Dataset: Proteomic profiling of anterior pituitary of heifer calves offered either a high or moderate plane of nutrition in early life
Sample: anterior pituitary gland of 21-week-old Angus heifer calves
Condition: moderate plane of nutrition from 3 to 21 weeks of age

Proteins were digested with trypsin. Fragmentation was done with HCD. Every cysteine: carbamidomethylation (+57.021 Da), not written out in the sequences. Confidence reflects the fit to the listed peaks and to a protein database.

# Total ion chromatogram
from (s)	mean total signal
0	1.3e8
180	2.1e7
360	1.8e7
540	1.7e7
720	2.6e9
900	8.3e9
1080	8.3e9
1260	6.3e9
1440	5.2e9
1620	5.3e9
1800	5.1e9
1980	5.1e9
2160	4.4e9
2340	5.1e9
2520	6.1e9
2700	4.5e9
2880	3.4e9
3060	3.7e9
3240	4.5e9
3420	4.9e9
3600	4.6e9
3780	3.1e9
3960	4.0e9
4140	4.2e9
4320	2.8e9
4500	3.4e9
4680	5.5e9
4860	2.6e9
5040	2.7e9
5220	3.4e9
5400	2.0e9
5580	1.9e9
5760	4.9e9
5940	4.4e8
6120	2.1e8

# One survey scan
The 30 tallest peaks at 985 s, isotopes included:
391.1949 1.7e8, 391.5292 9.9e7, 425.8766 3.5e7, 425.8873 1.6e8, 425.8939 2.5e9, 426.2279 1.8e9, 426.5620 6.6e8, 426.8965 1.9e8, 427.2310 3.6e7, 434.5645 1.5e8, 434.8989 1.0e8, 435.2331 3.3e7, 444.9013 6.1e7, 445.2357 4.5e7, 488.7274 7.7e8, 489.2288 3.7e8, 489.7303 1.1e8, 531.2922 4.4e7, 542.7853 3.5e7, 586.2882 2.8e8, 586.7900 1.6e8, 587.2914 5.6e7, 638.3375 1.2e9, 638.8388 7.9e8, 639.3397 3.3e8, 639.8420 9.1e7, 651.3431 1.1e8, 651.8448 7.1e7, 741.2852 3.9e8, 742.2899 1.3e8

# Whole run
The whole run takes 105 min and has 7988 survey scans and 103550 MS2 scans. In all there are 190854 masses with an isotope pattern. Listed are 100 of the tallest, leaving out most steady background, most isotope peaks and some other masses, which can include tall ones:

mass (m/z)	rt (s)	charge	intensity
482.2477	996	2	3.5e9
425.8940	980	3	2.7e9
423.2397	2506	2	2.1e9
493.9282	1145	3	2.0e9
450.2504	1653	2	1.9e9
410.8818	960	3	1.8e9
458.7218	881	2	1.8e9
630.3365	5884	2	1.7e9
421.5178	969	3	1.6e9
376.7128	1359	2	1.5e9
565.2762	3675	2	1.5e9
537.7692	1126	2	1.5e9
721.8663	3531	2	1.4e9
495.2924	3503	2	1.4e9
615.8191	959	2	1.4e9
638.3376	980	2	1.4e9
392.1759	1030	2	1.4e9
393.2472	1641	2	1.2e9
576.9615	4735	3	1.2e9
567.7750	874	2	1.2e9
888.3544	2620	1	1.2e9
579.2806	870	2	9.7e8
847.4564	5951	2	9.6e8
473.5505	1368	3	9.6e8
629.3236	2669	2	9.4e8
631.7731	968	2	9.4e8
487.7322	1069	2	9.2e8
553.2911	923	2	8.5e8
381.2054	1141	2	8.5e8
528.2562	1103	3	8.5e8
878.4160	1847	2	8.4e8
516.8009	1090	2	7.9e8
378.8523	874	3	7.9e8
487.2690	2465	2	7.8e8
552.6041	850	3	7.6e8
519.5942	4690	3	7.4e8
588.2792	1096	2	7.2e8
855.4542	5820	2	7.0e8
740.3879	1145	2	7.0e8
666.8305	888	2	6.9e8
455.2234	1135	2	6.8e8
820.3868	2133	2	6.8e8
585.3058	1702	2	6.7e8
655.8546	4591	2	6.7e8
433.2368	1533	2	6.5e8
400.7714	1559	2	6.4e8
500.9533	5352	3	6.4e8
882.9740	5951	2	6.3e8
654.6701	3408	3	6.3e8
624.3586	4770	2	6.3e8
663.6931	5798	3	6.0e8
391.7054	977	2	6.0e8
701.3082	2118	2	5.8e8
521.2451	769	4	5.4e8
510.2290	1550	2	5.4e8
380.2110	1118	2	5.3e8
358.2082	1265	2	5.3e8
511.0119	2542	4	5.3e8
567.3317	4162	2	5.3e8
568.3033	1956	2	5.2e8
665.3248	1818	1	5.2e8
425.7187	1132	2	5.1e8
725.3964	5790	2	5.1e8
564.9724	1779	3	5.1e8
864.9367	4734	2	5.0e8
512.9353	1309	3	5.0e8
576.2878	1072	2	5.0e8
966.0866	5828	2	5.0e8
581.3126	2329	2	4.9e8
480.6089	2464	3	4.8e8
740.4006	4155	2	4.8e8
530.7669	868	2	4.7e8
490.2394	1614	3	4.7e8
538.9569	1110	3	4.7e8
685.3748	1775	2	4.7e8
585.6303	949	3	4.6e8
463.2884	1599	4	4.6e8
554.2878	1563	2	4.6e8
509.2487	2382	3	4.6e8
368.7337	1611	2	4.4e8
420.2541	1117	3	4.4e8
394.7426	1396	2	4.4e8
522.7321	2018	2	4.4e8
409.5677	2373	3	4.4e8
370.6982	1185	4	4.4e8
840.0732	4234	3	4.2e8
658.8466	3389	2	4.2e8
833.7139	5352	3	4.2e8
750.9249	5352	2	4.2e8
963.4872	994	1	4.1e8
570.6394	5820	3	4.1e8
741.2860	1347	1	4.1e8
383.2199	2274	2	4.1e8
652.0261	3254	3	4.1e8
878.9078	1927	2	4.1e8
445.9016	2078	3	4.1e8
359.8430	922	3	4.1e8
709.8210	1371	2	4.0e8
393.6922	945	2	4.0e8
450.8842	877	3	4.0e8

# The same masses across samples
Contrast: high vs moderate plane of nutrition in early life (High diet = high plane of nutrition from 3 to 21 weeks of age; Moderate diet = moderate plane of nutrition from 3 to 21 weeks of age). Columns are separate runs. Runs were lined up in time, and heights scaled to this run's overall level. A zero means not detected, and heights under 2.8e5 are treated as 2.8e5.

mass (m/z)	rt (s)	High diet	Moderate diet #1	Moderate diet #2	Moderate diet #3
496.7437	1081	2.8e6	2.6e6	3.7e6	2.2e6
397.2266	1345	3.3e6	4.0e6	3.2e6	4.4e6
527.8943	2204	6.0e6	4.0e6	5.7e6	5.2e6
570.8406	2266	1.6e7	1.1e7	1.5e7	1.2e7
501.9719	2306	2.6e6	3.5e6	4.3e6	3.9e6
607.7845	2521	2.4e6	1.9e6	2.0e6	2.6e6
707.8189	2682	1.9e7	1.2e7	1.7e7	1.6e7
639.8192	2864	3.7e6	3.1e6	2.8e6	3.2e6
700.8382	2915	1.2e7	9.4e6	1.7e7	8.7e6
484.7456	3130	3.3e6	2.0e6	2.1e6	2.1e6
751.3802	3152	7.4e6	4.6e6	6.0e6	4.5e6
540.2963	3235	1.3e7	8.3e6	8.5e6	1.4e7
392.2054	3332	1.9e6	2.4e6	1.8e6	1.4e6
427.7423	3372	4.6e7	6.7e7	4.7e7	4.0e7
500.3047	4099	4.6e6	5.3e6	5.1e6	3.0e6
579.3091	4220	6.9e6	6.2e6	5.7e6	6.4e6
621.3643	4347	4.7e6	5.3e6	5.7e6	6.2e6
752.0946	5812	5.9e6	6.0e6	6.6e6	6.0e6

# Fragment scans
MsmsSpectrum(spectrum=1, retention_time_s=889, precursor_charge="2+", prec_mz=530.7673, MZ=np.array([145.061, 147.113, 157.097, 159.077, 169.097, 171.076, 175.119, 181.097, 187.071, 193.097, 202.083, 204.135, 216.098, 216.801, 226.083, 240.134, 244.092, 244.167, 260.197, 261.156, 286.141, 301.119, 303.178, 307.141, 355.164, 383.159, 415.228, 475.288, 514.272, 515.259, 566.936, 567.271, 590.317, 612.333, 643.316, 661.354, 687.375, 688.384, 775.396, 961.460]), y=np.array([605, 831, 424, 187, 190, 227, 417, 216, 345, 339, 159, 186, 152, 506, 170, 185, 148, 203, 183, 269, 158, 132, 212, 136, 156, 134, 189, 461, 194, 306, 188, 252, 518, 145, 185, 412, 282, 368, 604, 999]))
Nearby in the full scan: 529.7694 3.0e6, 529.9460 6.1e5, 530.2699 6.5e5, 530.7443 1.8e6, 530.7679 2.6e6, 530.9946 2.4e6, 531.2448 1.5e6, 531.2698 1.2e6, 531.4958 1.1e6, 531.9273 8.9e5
Peptide candidates: {"VGENADSQIK": "99%"}
Source protein: Histone H1.0 (H1-0, Q0IIJ2)
Labelled peaks: 147.113 (y_1) | 157.097 (b_2) | 260.197 (y_2) | 286.141 (b_3) | 383.159 (b_4-17) | 475.288 (y_4) | 590.317 (y_5) | 661.354 (y_6) | 775.396 (y_7) | 961.460 (y_9)

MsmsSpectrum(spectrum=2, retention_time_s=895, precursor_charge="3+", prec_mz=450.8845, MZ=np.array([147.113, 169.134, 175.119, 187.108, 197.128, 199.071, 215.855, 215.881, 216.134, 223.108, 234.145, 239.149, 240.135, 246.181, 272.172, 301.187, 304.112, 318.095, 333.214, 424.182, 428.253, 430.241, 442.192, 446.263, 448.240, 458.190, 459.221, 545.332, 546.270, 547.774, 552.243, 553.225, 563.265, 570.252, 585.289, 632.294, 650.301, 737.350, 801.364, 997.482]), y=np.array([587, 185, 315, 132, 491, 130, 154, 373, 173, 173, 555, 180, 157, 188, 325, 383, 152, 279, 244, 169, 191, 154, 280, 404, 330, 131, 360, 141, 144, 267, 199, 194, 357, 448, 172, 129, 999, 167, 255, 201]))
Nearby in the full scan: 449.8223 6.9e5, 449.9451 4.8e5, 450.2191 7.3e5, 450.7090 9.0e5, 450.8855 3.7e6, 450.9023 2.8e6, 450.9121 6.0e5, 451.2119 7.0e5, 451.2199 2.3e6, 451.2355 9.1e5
Peptide candidates: {"ESKDQLSDDVSK": "99%"}
Source protein: Secretogranin-2 (SCG2, P20616)
Labelled peaks: 147.113 (y_1) | 199.071 (b_2-18) | 216.134 (y_2-18) | 234.145 (y_2) | 318.095 (int. SDD) | 333.214 (y_3) | 442.192 (b_4-18) | 448.240 (y_4) | 459.221 (int. SKDQ) | 563.265 (y_5) | 570.252 (b_5-18) | 632.294 (y_6-18) | 650.301 (y_6)

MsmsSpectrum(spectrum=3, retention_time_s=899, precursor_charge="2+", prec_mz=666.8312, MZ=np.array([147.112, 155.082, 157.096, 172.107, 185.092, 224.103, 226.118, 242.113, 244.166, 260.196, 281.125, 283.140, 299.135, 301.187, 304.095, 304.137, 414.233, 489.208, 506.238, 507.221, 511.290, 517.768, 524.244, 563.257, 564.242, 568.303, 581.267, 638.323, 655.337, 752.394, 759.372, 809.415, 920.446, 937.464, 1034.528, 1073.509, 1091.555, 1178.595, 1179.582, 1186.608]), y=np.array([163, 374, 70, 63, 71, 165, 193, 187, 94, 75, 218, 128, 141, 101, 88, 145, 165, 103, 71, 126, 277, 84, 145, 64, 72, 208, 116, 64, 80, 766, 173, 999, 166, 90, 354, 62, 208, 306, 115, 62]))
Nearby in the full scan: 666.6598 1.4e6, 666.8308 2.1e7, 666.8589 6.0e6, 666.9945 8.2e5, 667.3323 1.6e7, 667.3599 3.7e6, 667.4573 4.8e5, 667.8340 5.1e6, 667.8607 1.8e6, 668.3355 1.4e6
Peptide candidates: {"GPSGPQGPSGPP(+15.99)GPK": "90%"}
Source protein: Collagen alpha-1(I) chain (COL1A1, P02453)
Labelled peaks: 147.112 (y_1) | 155.082 (b_2) | 157.096 (int. PS-28) | 185.092 (int. PS) | 224.103 (b_3-18) | 226.118 (int. PQ) | 242.113 (b_3) | 244.166 (y_2) | 281.125 (b_4-18) | 283.140 (int. GPQ) | 299.135 (b_4) | 301.187 (y_3) | 414.233 (y_4) | 506.238 (b_6-18) | 507.221 (b_6-17) | 511.290 (y_5) | 517.768 (y_11^2+) | 524.244 (b_6) | 563.257 (b_7-18) | 564.242 (b_7-17) | 568.303 (y_6) | 581.267 (b_7) | 638.323 (y_14^2+) | 655.337 (y_7) | 752.394 (y_8) | 809.415 (y_9) | 920.446 (y_10-17) | 937.464 (y_10) | 1034.528 (y_11) | 1091.555 (y_12) | 1178.595 (y_13)

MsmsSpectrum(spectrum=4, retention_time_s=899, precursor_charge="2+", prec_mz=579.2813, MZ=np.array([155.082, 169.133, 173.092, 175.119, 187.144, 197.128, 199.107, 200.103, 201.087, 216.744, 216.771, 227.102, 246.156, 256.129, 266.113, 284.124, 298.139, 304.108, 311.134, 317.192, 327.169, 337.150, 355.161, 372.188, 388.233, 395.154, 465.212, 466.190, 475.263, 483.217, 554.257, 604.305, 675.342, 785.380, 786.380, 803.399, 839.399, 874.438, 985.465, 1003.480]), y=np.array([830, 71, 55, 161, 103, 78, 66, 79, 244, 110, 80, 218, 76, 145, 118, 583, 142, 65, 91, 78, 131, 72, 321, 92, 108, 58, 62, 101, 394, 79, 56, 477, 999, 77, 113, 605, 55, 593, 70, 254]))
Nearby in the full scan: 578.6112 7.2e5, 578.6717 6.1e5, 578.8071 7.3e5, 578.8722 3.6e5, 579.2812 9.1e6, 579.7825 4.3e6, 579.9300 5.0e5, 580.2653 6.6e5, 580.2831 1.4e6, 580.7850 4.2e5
Peptide candidates: {"GPEAQAESAAAR": "99%"}
Source protein: Pro-opiomelanocortin (POMC, P01190)
Labelled peaks: 155.082 (b_2) | 173.092 (int. EA-28) | 175.119 (y_1) | 199.107 (int. PE-28) | 200.103 (int. AQ) | 201.087 (int. EA) | 227.102 (int. PE) | 246.156 (y_2) | 256.129 (a_3) | 266.113 (b_3-18) | 284.124 (b_3) | 298.139 (int. PEA) | 317.192 (y_3) | 327.169 (a_4) | 337.150 (b_4-18) | 355.161 (b_4) | 388.233 (y_4) | 465.212 (b_5-18) | 466.190 (b_5-17) | 475.263 (y_5) | 483.217 (b_5) | 554.257 (b_6) | 604.305 (y_6) | 675.342 (y_7) | 786.380 (y_8-17) | 803.399 (y_8) | 874.438 (y_9) | 985.465 (y_10-18) | 1003.480 (y_10)

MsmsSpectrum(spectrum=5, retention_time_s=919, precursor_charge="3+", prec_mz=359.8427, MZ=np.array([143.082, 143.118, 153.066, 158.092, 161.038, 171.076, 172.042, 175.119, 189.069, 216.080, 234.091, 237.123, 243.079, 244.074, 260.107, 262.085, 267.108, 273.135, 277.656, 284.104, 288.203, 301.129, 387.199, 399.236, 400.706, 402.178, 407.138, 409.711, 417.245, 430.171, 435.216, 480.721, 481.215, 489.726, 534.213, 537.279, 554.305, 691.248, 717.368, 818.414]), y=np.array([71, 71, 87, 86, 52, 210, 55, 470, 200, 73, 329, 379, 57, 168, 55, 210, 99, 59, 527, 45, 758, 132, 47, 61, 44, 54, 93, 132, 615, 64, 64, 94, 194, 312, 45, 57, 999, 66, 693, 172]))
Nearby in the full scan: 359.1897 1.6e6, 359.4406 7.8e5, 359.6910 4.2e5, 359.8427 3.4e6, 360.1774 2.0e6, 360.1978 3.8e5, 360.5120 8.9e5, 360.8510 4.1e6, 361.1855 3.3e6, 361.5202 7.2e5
Peptide candidates: {"VCTYHELR": "99%"}
Source protein: Lutropin subunit beta (LHB, P04651)
Labelled peaks: 158.092 (y_1-17) | 175.119 (y_1) | 234.091 (int. CT-28) | 244.074 (int. CT-18) | 260.107 (b_2) | 262.085 (int. CT) | 267.108 (int. HE) | 273.135 (int. YH-28) | 277.656 (y_4^2+) | 288.203 (y_2) | 301.129 (int. YH) | 399.236 (y_3-18) | 400.706 (y_6-18^2+) | 402.178 (int. TYH) | 409.711 (y_6^2+) | 417.245 (y_3) | 430.171 (int. YHE) | 480.721 (y_7-18^2+) | 481.215 (y_7-17^2+) | 489.726 (y_7^2+) | 537.279 (y_4-17) | 554.305 (y_4) | 717.368 (y_5) | 818.414 (y_6)

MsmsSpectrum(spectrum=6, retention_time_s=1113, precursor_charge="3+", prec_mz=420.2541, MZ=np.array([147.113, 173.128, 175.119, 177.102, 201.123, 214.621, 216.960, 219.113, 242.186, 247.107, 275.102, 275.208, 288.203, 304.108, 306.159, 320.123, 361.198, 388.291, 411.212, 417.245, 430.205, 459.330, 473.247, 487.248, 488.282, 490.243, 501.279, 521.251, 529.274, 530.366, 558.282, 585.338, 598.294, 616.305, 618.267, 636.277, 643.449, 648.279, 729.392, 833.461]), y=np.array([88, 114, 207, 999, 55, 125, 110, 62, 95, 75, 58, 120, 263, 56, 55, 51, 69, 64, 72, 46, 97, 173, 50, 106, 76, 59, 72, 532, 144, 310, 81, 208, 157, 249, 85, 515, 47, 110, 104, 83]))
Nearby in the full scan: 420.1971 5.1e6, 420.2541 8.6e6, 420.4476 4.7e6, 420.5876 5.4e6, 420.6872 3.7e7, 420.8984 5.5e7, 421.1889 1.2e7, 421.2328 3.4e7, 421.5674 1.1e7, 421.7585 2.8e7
Peptide candidates: {"ERSGVSLAALKK": "99%"}
Source protein: Histone H1.2 (H1-2, P02253) (or a close relative)
Labelled peaks: 147.113 (y_1) | 275.208 (y_2) | 388.291 (y_3) | 430.205 (b_4) | 459.330 (y_4) | 501.279 (a_5) | 529.274 (b_5) | 530.366 (y_5) | 598.294 (b_6-18) | 616.305 (b_6) | 643.449 (y_6) | 729.392 (b_7)

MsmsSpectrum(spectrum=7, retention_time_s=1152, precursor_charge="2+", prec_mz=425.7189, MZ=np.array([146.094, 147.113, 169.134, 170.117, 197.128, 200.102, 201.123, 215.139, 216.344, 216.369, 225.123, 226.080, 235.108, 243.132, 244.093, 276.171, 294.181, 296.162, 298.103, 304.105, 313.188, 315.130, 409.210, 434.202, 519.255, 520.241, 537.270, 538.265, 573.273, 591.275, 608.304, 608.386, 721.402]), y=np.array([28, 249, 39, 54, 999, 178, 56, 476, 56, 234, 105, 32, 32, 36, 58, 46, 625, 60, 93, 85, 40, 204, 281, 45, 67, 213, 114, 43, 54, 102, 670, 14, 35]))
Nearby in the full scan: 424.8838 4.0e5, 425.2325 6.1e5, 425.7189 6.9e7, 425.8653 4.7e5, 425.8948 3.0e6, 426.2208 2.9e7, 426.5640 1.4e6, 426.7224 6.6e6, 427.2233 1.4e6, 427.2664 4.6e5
Peptide candidates: {"EIAQDFK": "99%"}
Source protein: Histone H3.2 (P84227) (or a close relative)
Labelled peaks: 147.113 (y_1) | 200.102 (int. AQ) | 215.139 (a_2) | 225.123 (b_2-18) | 243.132 (b_2) | 244.093 (int. QD) | 276.171 (y_2-18) | 294.181 (y_2) | 296.162 (b_3-18) | 313.188 (int. IAQ) | 315.130 (int. AQD) | 409.210 (y_3) | 519.255 (y_4-18) | 520.241 (y_4-17) | 537.270 (y_4) | 591.275 (y_5-17) | 608.304 (y_5) | 721.402 (y_6)

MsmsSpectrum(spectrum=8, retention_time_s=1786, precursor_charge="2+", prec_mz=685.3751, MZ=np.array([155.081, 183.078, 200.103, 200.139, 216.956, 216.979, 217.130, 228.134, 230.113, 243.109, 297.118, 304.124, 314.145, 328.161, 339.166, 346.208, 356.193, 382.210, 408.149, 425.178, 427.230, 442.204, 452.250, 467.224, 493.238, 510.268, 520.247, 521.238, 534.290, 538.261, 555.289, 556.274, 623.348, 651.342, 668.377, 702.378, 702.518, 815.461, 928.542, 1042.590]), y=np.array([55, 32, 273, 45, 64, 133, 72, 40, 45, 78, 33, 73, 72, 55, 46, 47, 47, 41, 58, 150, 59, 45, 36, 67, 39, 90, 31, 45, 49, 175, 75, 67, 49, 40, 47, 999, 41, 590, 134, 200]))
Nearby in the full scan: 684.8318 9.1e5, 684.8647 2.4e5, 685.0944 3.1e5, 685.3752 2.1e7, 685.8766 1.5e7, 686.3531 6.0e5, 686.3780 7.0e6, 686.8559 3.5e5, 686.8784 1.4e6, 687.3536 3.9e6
Peptide candidates: {"GAAQNIIPASTGAAK": "99%"}
Source protein: Glyceraldehyde-3-phosphate dehydrogenase (GAPDH, P10096)
Labelled peaks: 200.103 (b_3) | 200.139 (y_2-18) | 228.134 (int. NI) | 230.113 (int. TGA) | 243.109 (int. QN) | 314.145 (int. AQN) | 328.161 (b_4) | 346.208 (y_4) | 356.193 (int. QNI) | 425.178 (b_5-17) | 427.230 (int. AQNI) | 442.204 (b_5) | 534.290 (y_6) | 538.261 (b_6-17) | 555.289 (b_6) | 651.342 (b_7-17) | 668.377 (b_7) | 702.378 (y_8) | 815.461 (y_9) | 928.542 (y_10) | 1042.590 (y_11)

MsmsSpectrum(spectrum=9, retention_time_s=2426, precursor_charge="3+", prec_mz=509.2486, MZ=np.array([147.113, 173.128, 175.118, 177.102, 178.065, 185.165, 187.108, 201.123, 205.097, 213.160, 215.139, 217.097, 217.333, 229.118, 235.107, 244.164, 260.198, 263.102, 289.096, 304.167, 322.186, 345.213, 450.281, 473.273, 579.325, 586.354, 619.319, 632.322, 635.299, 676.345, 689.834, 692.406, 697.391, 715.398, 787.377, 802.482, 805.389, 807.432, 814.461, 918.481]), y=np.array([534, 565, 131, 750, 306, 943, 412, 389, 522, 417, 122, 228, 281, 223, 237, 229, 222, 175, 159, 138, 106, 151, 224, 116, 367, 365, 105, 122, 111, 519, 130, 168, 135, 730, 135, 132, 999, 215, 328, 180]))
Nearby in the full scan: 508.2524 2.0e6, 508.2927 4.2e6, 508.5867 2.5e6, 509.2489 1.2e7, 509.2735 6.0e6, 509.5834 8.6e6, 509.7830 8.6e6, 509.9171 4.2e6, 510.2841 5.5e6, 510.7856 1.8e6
Peptide candidates: {"CQSLTEDLEFRK": "99%"}
Source protein: Lamin-B1 (LMNB1, A0AAA9TNY2)
Labelled peaks: 147.113 (y_1) | 289.096 (b_2) | 450.281 (y_3) | 579.325 (y_4) | 619.319 (y_10^2+) | 692.406 (y_5) | 807.432 (y_6) | 918.481 (y_7-18)

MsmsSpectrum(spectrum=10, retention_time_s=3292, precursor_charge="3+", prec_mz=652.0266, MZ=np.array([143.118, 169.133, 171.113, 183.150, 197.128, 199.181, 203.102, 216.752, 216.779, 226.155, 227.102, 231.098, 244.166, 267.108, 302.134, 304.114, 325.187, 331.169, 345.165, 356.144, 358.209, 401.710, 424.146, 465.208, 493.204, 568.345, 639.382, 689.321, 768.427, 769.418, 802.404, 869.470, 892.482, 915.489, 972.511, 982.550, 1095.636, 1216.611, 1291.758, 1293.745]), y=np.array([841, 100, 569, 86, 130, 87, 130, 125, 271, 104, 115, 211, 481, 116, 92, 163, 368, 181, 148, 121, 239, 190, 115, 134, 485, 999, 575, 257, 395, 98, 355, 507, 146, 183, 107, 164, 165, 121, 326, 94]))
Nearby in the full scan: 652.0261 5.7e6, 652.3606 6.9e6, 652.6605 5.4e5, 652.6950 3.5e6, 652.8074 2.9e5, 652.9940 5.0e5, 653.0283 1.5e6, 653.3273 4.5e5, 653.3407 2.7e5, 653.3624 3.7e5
Peptide candidates: {"VAPEEHPVLLTEAPLNPK": "95%"}
Source protein: Actin, cytoplasmic 2 (ACTG1, P63258) (or a close relative)
Labelled peaks: 143.118 (a_2) | 169.133 (int. PV-28) | 171.113 (b_2) | 197.128 (int. PV) | 203.102 (int. TE-28) | 226.155 (y_2-18) | 227.102 (int. PE) | 231.098 (int. TE) | 244.166 (y_2) | 267.108 (int. EH) | 302.134 (int. TEA) | 325.187 (int. PLN) | 356.144 (int. PEE) | 358.209 (y_3) | 493.204 (int. PEEH) | 568.345 (y_5) | 639.382 (y_6) | 689.321 (int. PEEHPV) | 768.427 (y_7) | 869.470 (y_8) | 892.482 (y_16^2+) | 972.511 (b_9) | 982.550 (y_9) | 1095.636 (y_10) | 1291.758 (y_12)

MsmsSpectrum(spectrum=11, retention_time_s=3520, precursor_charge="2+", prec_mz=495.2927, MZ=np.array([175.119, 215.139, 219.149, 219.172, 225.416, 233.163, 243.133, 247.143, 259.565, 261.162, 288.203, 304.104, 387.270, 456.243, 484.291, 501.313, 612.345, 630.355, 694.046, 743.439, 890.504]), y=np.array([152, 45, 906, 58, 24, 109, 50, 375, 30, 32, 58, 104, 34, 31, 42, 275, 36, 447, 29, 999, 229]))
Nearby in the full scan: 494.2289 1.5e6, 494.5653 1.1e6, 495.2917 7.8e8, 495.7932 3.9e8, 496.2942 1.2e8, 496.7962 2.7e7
Peptide candidates: {"VFLENVIR": "50%", "VFLENVLR": "50%"}
Leucine and isoleucine cannot be told apart here.
Source protein: Histone H4 (P62803)
Labelled peaks under the best match: 175.119 (y_1) | 215.139 (int. LE-28) | 219.149 (a_2) | 243.133 (int. LE) | 247.143 (b_2) | 288.203 (y_2) | 387.270 (y_3) | 456.243 (int. LENV) | 484.291 (y_4-17) | 501.313 (y_4) | 612.345 (y_5-18) | 630.355 (y_5) | 743.439 (y_6) | 890.504 (y_7)

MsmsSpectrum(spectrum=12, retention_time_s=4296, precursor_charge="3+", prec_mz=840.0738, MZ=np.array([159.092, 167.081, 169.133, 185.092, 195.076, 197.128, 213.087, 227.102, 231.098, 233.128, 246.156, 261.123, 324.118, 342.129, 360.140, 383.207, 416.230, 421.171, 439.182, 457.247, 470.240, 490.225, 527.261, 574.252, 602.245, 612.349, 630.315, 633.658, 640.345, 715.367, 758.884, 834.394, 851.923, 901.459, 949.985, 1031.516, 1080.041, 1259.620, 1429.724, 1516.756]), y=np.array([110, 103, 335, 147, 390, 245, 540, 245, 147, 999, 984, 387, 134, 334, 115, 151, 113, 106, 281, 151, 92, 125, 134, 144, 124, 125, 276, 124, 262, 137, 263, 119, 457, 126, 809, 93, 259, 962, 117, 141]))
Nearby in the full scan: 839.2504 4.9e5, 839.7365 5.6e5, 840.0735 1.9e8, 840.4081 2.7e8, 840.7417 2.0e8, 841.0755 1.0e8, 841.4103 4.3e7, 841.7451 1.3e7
Peptide candidates: {"ETEPYPVWSGLPSLQTKDEDAR": "99%"}
Source protein: Prolactin (PRL, P01239)
Labelled peaks: 159.092 (imm(W)) | 167.081 (int. PS-18) | 169.133 (int. PV-28) | 185.092 (int. PS) | 197.128 (int. PV) | 213.087 (b_2-18) | 227.102 (int. EP) | 231.098 (b_2) | 233.128 (int. PY-28) | 246.156 (y_2) | 261.123 (int. PY) | 342.129 (b_3-18) | 360.140 (b_3) | 383.207 (int. PVW) | 439.182 (b_4-18) | 457.247 (int. PYPV) | 470.240 (int. PVWS) | 490.225 (y_4) | 527.261 (int. PVWSG) | 602.245 (b_5-18) | 630.315 (y_11^2+) | 640.345 (int. PVWSGL) | 715.367 (y_13^2+) | 758.884 (y_14^2+) | 834.394 (y_7) | 851.923 (y_15^2+) | 901.459 (y_16^2+) | 949.985 (y_17^2+) | 1031.516 (y_18^2+) | 1080.041 (y_19^2+) | 1259.620 (y_11) | 1429.724 (y_13) | 1516.756 (y_14)

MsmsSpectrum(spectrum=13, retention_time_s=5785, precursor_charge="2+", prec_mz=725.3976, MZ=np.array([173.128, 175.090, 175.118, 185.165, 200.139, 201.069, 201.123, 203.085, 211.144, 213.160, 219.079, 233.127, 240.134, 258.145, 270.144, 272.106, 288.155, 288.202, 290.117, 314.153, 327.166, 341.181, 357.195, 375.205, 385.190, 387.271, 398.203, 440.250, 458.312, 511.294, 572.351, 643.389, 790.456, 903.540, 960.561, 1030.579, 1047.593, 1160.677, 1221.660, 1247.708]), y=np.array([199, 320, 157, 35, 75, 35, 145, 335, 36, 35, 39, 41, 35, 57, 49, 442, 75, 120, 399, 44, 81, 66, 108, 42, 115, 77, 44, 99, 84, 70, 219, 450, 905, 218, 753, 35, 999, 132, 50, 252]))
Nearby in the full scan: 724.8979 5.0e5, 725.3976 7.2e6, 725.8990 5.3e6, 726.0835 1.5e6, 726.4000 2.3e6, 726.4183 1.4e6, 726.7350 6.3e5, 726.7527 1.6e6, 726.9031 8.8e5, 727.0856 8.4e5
Peptide candidates: {"AMSLSGLFANAVLR": "99%"}
Source protein: Somatotropin (GH1, P01246)
Labelled peaks: 173.128 (int. SL-28) | 175.090 (a_2) | 175.118 (y_1) | 185.165 (int. VL-28) | 201.069 (int. MS-18) | 201.123 (int. SL) | 203.085 (b_2) | 213.160 (int. VL) | 219.079 (int. MS) | 240.134 (int. LSG-18) | 258.145 (int. LSG) | 270.144 (int. SLS-18) | 272.106 (b_3-18) | 288.155 (int. SLS) | 288.202 (y_2) | 290.117 (b_3) | 385.190 (b_4-18) | 387.271 (y_3) | 458.312 (y_4) | 572.351 (y_5) | 643.389 (y_6) | 790.456 (y_7) | 903.540 (y_8) | 960.561 (y_9) | 1047.593 (y_10) | 1160.677 (y_11) | 1247.708 (y_12)

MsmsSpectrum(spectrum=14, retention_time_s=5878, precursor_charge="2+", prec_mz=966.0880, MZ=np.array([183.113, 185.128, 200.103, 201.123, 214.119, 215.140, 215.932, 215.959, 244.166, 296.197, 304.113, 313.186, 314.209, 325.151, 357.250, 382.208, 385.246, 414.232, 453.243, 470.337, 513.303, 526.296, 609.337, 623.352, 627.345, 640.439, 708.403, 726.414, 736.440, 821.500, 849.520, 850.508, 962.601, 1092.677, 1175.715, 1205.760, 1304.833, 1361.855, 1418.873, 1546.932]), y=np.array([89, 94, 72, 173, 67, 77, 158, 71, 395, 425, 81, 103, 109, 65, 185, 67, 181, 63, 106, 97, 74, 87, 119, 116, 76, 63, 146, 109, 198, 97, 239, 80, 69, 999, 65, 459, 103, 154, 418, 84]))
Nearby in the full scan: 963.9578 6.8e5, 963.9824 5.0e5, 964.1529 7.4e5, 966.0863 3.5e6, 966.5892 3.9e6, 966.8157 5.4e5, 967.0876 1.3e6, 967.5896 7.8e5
Peptide candidates: {"VTIAQGGVLPNIQAVLLPK": "99%"}
Source protein: Histone H2A type 1 (P0C0S9) (or a close relative)
Labelled peaks: 183.113 (b_2-18) | 185.128 (int. IA) | 200.103 (int. AQ) | 201.123 (b_2) | 214.119 (int. GGV) | 215.140 (int. TI) | 244.166 (y_2) | 296.197 (b_3-18) | 313.186 (int. IAQ) | 314.209 (b_3) | 357.250 (y_3) | 385.246 (b_4) | 414.232 (int. TIAQ) | 453.243 (int. PNIQ) | 470.337 (y_4) | 513.303 (b_5) | 609.337 (b_7-18) | 623.352 (int. PNIQAV) | 627.345 (b_7) | 640.439 (y_6) | 708.403 (b_8-18) | 726.414 (b_8) | 1092.677 (y_10) | 1205.760 (y_11) | 1304.833 (y_12) | 1361.855 (y_13) | 1418.873 (y_14) | 1546.932 (y_15)

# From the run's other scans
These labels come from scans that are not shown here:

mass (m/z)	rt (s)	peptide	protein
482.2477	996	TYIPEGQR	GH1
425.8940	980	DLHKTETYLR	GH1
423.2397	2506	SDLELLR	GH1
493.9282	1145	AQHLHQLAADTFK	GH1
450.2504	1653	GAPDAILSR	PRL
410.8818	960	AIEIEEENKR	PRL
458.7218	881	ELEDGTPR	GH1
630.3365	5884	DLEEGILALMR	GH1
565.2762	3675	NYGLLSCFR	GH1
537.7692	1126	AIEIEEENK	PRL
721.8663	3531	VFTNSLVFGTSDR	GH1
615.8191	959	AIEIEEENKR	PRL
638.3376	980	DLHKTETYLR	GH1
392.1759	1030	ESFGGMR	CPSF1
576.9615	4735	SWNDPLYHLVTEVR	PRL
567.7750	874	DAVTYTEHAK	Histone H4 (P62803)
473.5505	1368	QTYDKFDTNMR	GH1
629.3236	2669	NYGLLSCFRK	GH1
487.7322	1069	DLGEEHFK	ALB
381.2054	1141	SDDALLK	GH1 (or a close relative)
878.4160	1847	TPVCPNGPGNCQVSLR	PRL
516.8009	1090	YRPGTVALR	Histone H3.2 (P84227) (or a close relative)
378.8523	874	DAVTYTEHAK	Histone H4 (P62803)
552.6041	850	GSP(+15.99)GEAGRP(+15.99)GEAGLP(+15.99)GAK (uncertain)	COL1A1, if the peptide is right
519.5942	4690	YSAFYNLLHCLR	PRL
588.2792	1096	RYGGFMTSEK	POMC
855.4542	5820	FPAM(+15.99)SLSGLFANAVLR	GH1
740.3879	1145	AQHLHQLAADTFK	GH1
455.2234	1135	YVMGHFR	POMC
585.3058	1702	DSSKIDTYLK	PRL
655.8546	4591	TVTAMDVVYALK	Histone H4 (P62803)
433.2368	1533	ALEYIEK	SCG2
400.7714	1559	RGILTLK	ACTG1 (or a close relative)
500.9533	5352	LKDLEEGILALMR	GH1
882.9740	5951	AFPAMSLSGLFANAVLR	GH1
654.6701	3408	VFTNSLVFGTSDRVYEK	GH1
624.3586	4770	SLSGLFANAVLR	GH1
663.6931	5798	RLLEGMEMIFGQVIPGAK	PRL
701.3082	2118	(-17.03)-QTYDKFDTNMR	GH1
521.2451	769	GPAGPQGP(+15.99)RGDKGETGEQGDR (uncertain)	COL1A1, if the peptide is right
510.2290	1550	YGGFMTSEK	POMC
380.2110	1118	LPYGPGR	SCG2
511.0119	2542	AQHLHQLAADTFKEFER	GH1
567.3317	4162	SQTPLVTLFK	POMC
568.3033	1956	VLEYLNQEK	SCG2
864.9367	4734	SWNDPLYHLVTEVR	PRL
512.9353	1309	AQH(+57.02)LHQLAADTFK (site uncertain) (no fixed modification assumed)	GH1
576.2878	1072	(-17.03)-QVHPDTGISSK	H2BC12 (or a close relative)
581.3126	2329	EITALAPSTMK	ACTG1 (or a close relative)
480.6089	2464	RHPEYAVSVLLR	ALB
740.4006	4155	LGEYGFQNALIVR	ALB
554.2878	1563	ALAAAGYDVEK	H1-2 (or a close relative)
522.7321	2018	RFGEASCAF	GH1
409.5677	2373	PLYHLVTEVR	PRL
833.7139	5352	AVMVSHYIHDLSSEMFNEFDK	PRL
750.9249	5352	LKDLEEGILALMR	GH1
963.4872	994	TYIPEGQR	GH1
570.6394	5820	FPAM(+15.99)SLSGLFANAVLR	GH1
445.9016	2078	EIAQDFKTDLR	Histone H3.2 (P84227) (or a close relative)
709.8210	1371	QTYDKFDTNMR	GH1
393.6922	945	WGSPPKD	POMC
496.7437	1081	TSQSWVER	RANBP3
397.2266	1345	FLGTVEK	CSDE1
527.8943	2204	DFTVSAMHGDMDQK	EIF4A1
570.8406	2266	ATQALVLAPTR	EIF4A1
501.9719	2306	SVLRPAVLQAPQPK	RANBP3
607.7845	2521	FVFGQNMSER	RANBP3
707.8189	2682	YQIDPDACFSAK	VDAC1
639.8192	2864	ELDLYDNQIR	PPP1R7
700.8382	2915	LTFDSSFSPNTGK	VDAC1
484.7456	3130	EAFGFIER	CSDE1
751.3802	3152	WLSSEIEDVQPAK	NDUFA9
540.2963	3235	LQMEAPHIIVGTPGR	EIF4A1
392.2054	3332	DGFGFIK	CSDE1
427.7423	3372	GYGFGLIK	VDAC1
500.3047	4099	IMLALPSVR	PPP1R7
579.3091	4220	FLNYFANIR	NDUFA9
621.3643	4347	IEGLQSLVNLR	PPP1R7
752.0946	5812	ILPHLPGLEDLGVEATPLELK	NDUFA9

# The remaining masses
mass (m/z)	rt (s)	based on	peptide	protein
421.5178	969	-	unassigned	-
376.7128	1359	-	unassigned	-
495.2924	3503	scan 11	VFLENVIR (I or L uncertain)	Histone H4 (P62803)
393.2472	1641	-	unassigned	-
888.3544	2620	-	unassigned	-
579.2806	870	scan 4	GPEAQAESAAAR	POMC
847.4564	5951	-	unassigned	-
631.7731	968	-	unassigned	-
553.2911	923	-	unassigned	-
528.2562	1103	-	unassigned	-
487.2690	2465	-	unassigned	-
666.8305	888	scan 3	GPSGPQGPSGPP(+15.99)GPK	COL1A1
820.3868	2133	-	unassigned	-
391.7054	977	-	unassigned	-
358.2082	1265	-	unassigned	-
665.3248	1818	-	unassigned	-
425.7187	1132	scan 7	EIAQDFK	Histone H3.2 (P84227) (or a close relative)
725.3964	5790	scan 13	AMSLSGLFANAVLR	GH1
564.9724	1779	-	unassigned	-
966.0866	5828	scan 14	VTIAQGGVLPNIQAVLLPK	Histone H2A type 1 (P0C0S9) (or a close relative)
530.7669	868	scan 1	VGENADSQIK	H1-0
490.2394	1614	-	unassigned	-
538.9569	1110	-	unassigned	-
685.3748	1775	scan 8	GAAQNIIPASTGAAK	GAPDH
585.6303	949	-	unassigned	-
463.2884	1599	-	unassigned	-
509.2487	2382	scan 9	CQSLTEDLEFRK	LMNB1
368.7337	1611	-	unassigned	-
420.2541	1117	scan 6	ERSGVSLAALKK	H1-2 (or a close relative)
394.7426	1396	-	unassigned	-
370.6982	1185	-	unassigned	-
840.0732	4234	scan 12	ETEPYPVWSGLPSLQTKDEDAR	PRL
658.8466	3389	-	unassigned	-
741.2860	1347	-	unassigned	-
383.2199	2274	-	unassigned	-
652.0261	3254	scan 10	VAPEEHPVLLTEAPLNPK	ACTG1 (or a close relative)
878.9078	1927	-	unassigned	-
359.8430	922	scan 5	VCTYHELR	LHB
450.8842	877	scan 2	ESKDQLSDDVSK	SCG2

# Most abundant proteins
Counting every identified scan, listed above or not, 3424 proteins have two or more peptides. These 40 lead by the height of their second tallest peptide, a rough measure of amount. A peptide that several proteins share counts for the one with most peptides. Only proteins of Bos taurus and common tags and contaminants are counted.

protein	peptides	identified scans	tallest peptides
Somatotropin (GH1, P01246)	97	1376	3.5e9 2.1e9 2.0e9
Prolactin (PRL, P01239)	83	637	1.9e9 1.8e9 1.5e9
Histone H4 (P62803)	20	146	1.4e9 1.2e9 8.2e8
Histone H2A type 1 (P0C0S9) (or a close relative)	11	86	8.4e8 7.4e8 5.0e8
Histone H3.2 (P84227)	14	39	7.9e8 7.3e8 5.1e8
Pro-opiomelanocortin (POMC, P01190)	63	322	9.7e8 7.2e8 6.8e8
Actin, cytoplasmic 2 (ACTG1, P63258)	44	176	7.7e8 7.1e8 6.4e8
Collagen alpha-1(I) chain (COL1A1, P02453)	43	113	7.6e8 6.9e8 5.4e8
Secretogranin-2 (SCG2, P20616)	96	277	6.5e8 5.3e8 5.2e8
Histone H2B type 1-K (H2BC12, Q2M2T1) (or a close relative)	14	57	1.2e9 5.0e8 3.3e8
Albumin (ALB, P02769)	66	341	9.2e8 4.8e8 4.8e8
Histone H1.2 (H1-2, P02253)	17	43	6.5e8 4.6e8 4.4e8
Elongation factor 1-alpha 2 (EEF1A2, Q32PH8)	23	112	4.5e8 3.4e8 3.1e8
Glyceraldehyde-3-phosphate dehydrogenase (GAPDH, P10096)	26	96	4.7e8 3.1e8 2.0e8
Ubiquitin-ribosomal protein eS31 fusion protein (RPS27A, P62992)	10	42	4.0e8 3.0e8 9.0e7
Immunoglobulin superfamily member 1 (IGSF1, A0AAA9SNC4)	28	71	3.0e8 2.7e8 2.2e8
Hemoglobin subunit beta (HBB, P02070)	23	78	2.8e8 2.6e8 2.5e8
Tubulin beta-5 chain (TUBB5, Q2KJD0)	37	125	2.6e8 2.5e8 2.2e8
Collagen alpha-2(I) chain (COL1A2, P02465)	54	98	2.7e8 2.5e8 2.1e8
Neuroendocrine protein 7B2 (SCG5, Q2HJG0)	12	25	3.2e8 2.2e8 1.2e8
Tubulin alpha-1B chain (P81947) (or a close relative)	36	108	2.8e8 2.1e8 2.1e8
Hemoglobin subunit alpha (HBA, P01966)	14	64	2.2e8 2.1e8 1.8e8
14-3-3 protein epsilon (YWHAE, P62261)	20	53	3.4e8 2.1e8 1.5e8
Histone H1.0 (H1-0, Q0IIJ2)	3	7	4.7e8 2.0e8 8.2e7
Ubiquitin carboxyl-terminal hydrolase isozyme L1 (UCHL1, P23356)	14	48	2.1e8 1.9e8 1.9e8
Endoplasmic reticulum chaperone BiP (HSPA5, Q0VCX2)	44	105	2.3e8 1.8e8 1.7e8
Secretogranin-1 (CHGB, P23389)	59	91	1.8e8 1.7e8 8.5e7
Macrophage migration inhibitory factor (MIF, P80177)	3	8	2.3e8 1.7e8 7.2e5
Heat shock protein HSP 90-alpha (HSP90AA1, Q76LV2)	44	115	2.3e8 1.5e8 1.4e8
Chromogranin-A (CHGA, P05059)	53	76	1.9e8 1.5e8 1.0e8
Calmodulin (CALM, P62157)	11	31	1.8e8 1.5e8 7.9e7
Parkinson disease protein 7 homolog (PARK7, Q5E946)	18	30	1.8e8 1.5e8 9.7e7
Protein disulfide-isomerase A3 (PDIA3, P38657)	45	80	1.4e8 1.3e8 8.7e7
Heat shock protein beta-1 (HSPB1, Q3T149)	20	37	1.8e8 1.3e8 1.1e8
Glutathione S-transferase Mu 1 (GSTM1, Q9N0V4)	21	29	1.6e8 1.3e8 4.8e7
Alpha-enolase (ENO1, Q9XSJ4)	31	115	2.1e8 1.2e8 1.2e8
Pyruvate kinase (PKM2, Q3ZC87)	43	87	2.2e8 1.2e8 1.1e8
Peroxiredoxin-1 (PRDX1, Q5E947)	21	43	1.2e8 1.2e8 1.1e8
Calreticulin (CALR, P52193)	20	41	1.3e8 1.2e8 9.2e7
Adenosylhomocysteinase (AHCY, Q3MHL4)	25	39	1.2e8 1.2e8 8.5e7

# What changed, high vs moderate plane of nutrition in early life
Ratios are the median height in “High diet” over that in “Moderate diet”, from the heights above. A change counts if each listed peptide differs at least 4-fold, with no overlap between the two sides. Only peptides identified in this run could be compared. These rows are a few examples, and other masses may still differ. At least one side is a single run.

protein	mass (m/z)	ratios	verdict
Eukaryotic initiation factor 4A-I (EIF4A1, Q3SZ54)	570.8406, 540.2963, 527.8943	1.3, 1.53, 1.2	not clearly different
Non-selective voltage-gated ion channel VDAC1 (VDAC1, P45879)	427.7423, 707.8189, 700.8382	0.98, 1.2, 1.3	not clearly different
NADH dehydrogenase [ubiquinone] 1 alpha subcomplex subunit 9, mitochondrial (NDUFA9, P34943)	579.3091, 752.0946, 751.3802	1.1, 0.98, 1.6	not clearly different
Ran-binding protein 3 (RANBP3, A0A3Q1LX08)	501.9719, 496.7437, 607.7845	0.667, 1.1, 1.2	not clearly different
Cold shock domain-containing protein E1 (CSDE1, A0A3Q1ML77)	397.2266, 392.2054, 484.7456	0.82, 1.1, 1.6	not clearly different
Protein phosphatase 1 regulatory subunit 7 (PPP1R7, Q3T0W4)	500.3047, 621.3643, 639.8192	0.9, 0.82, 1.2	not clearly different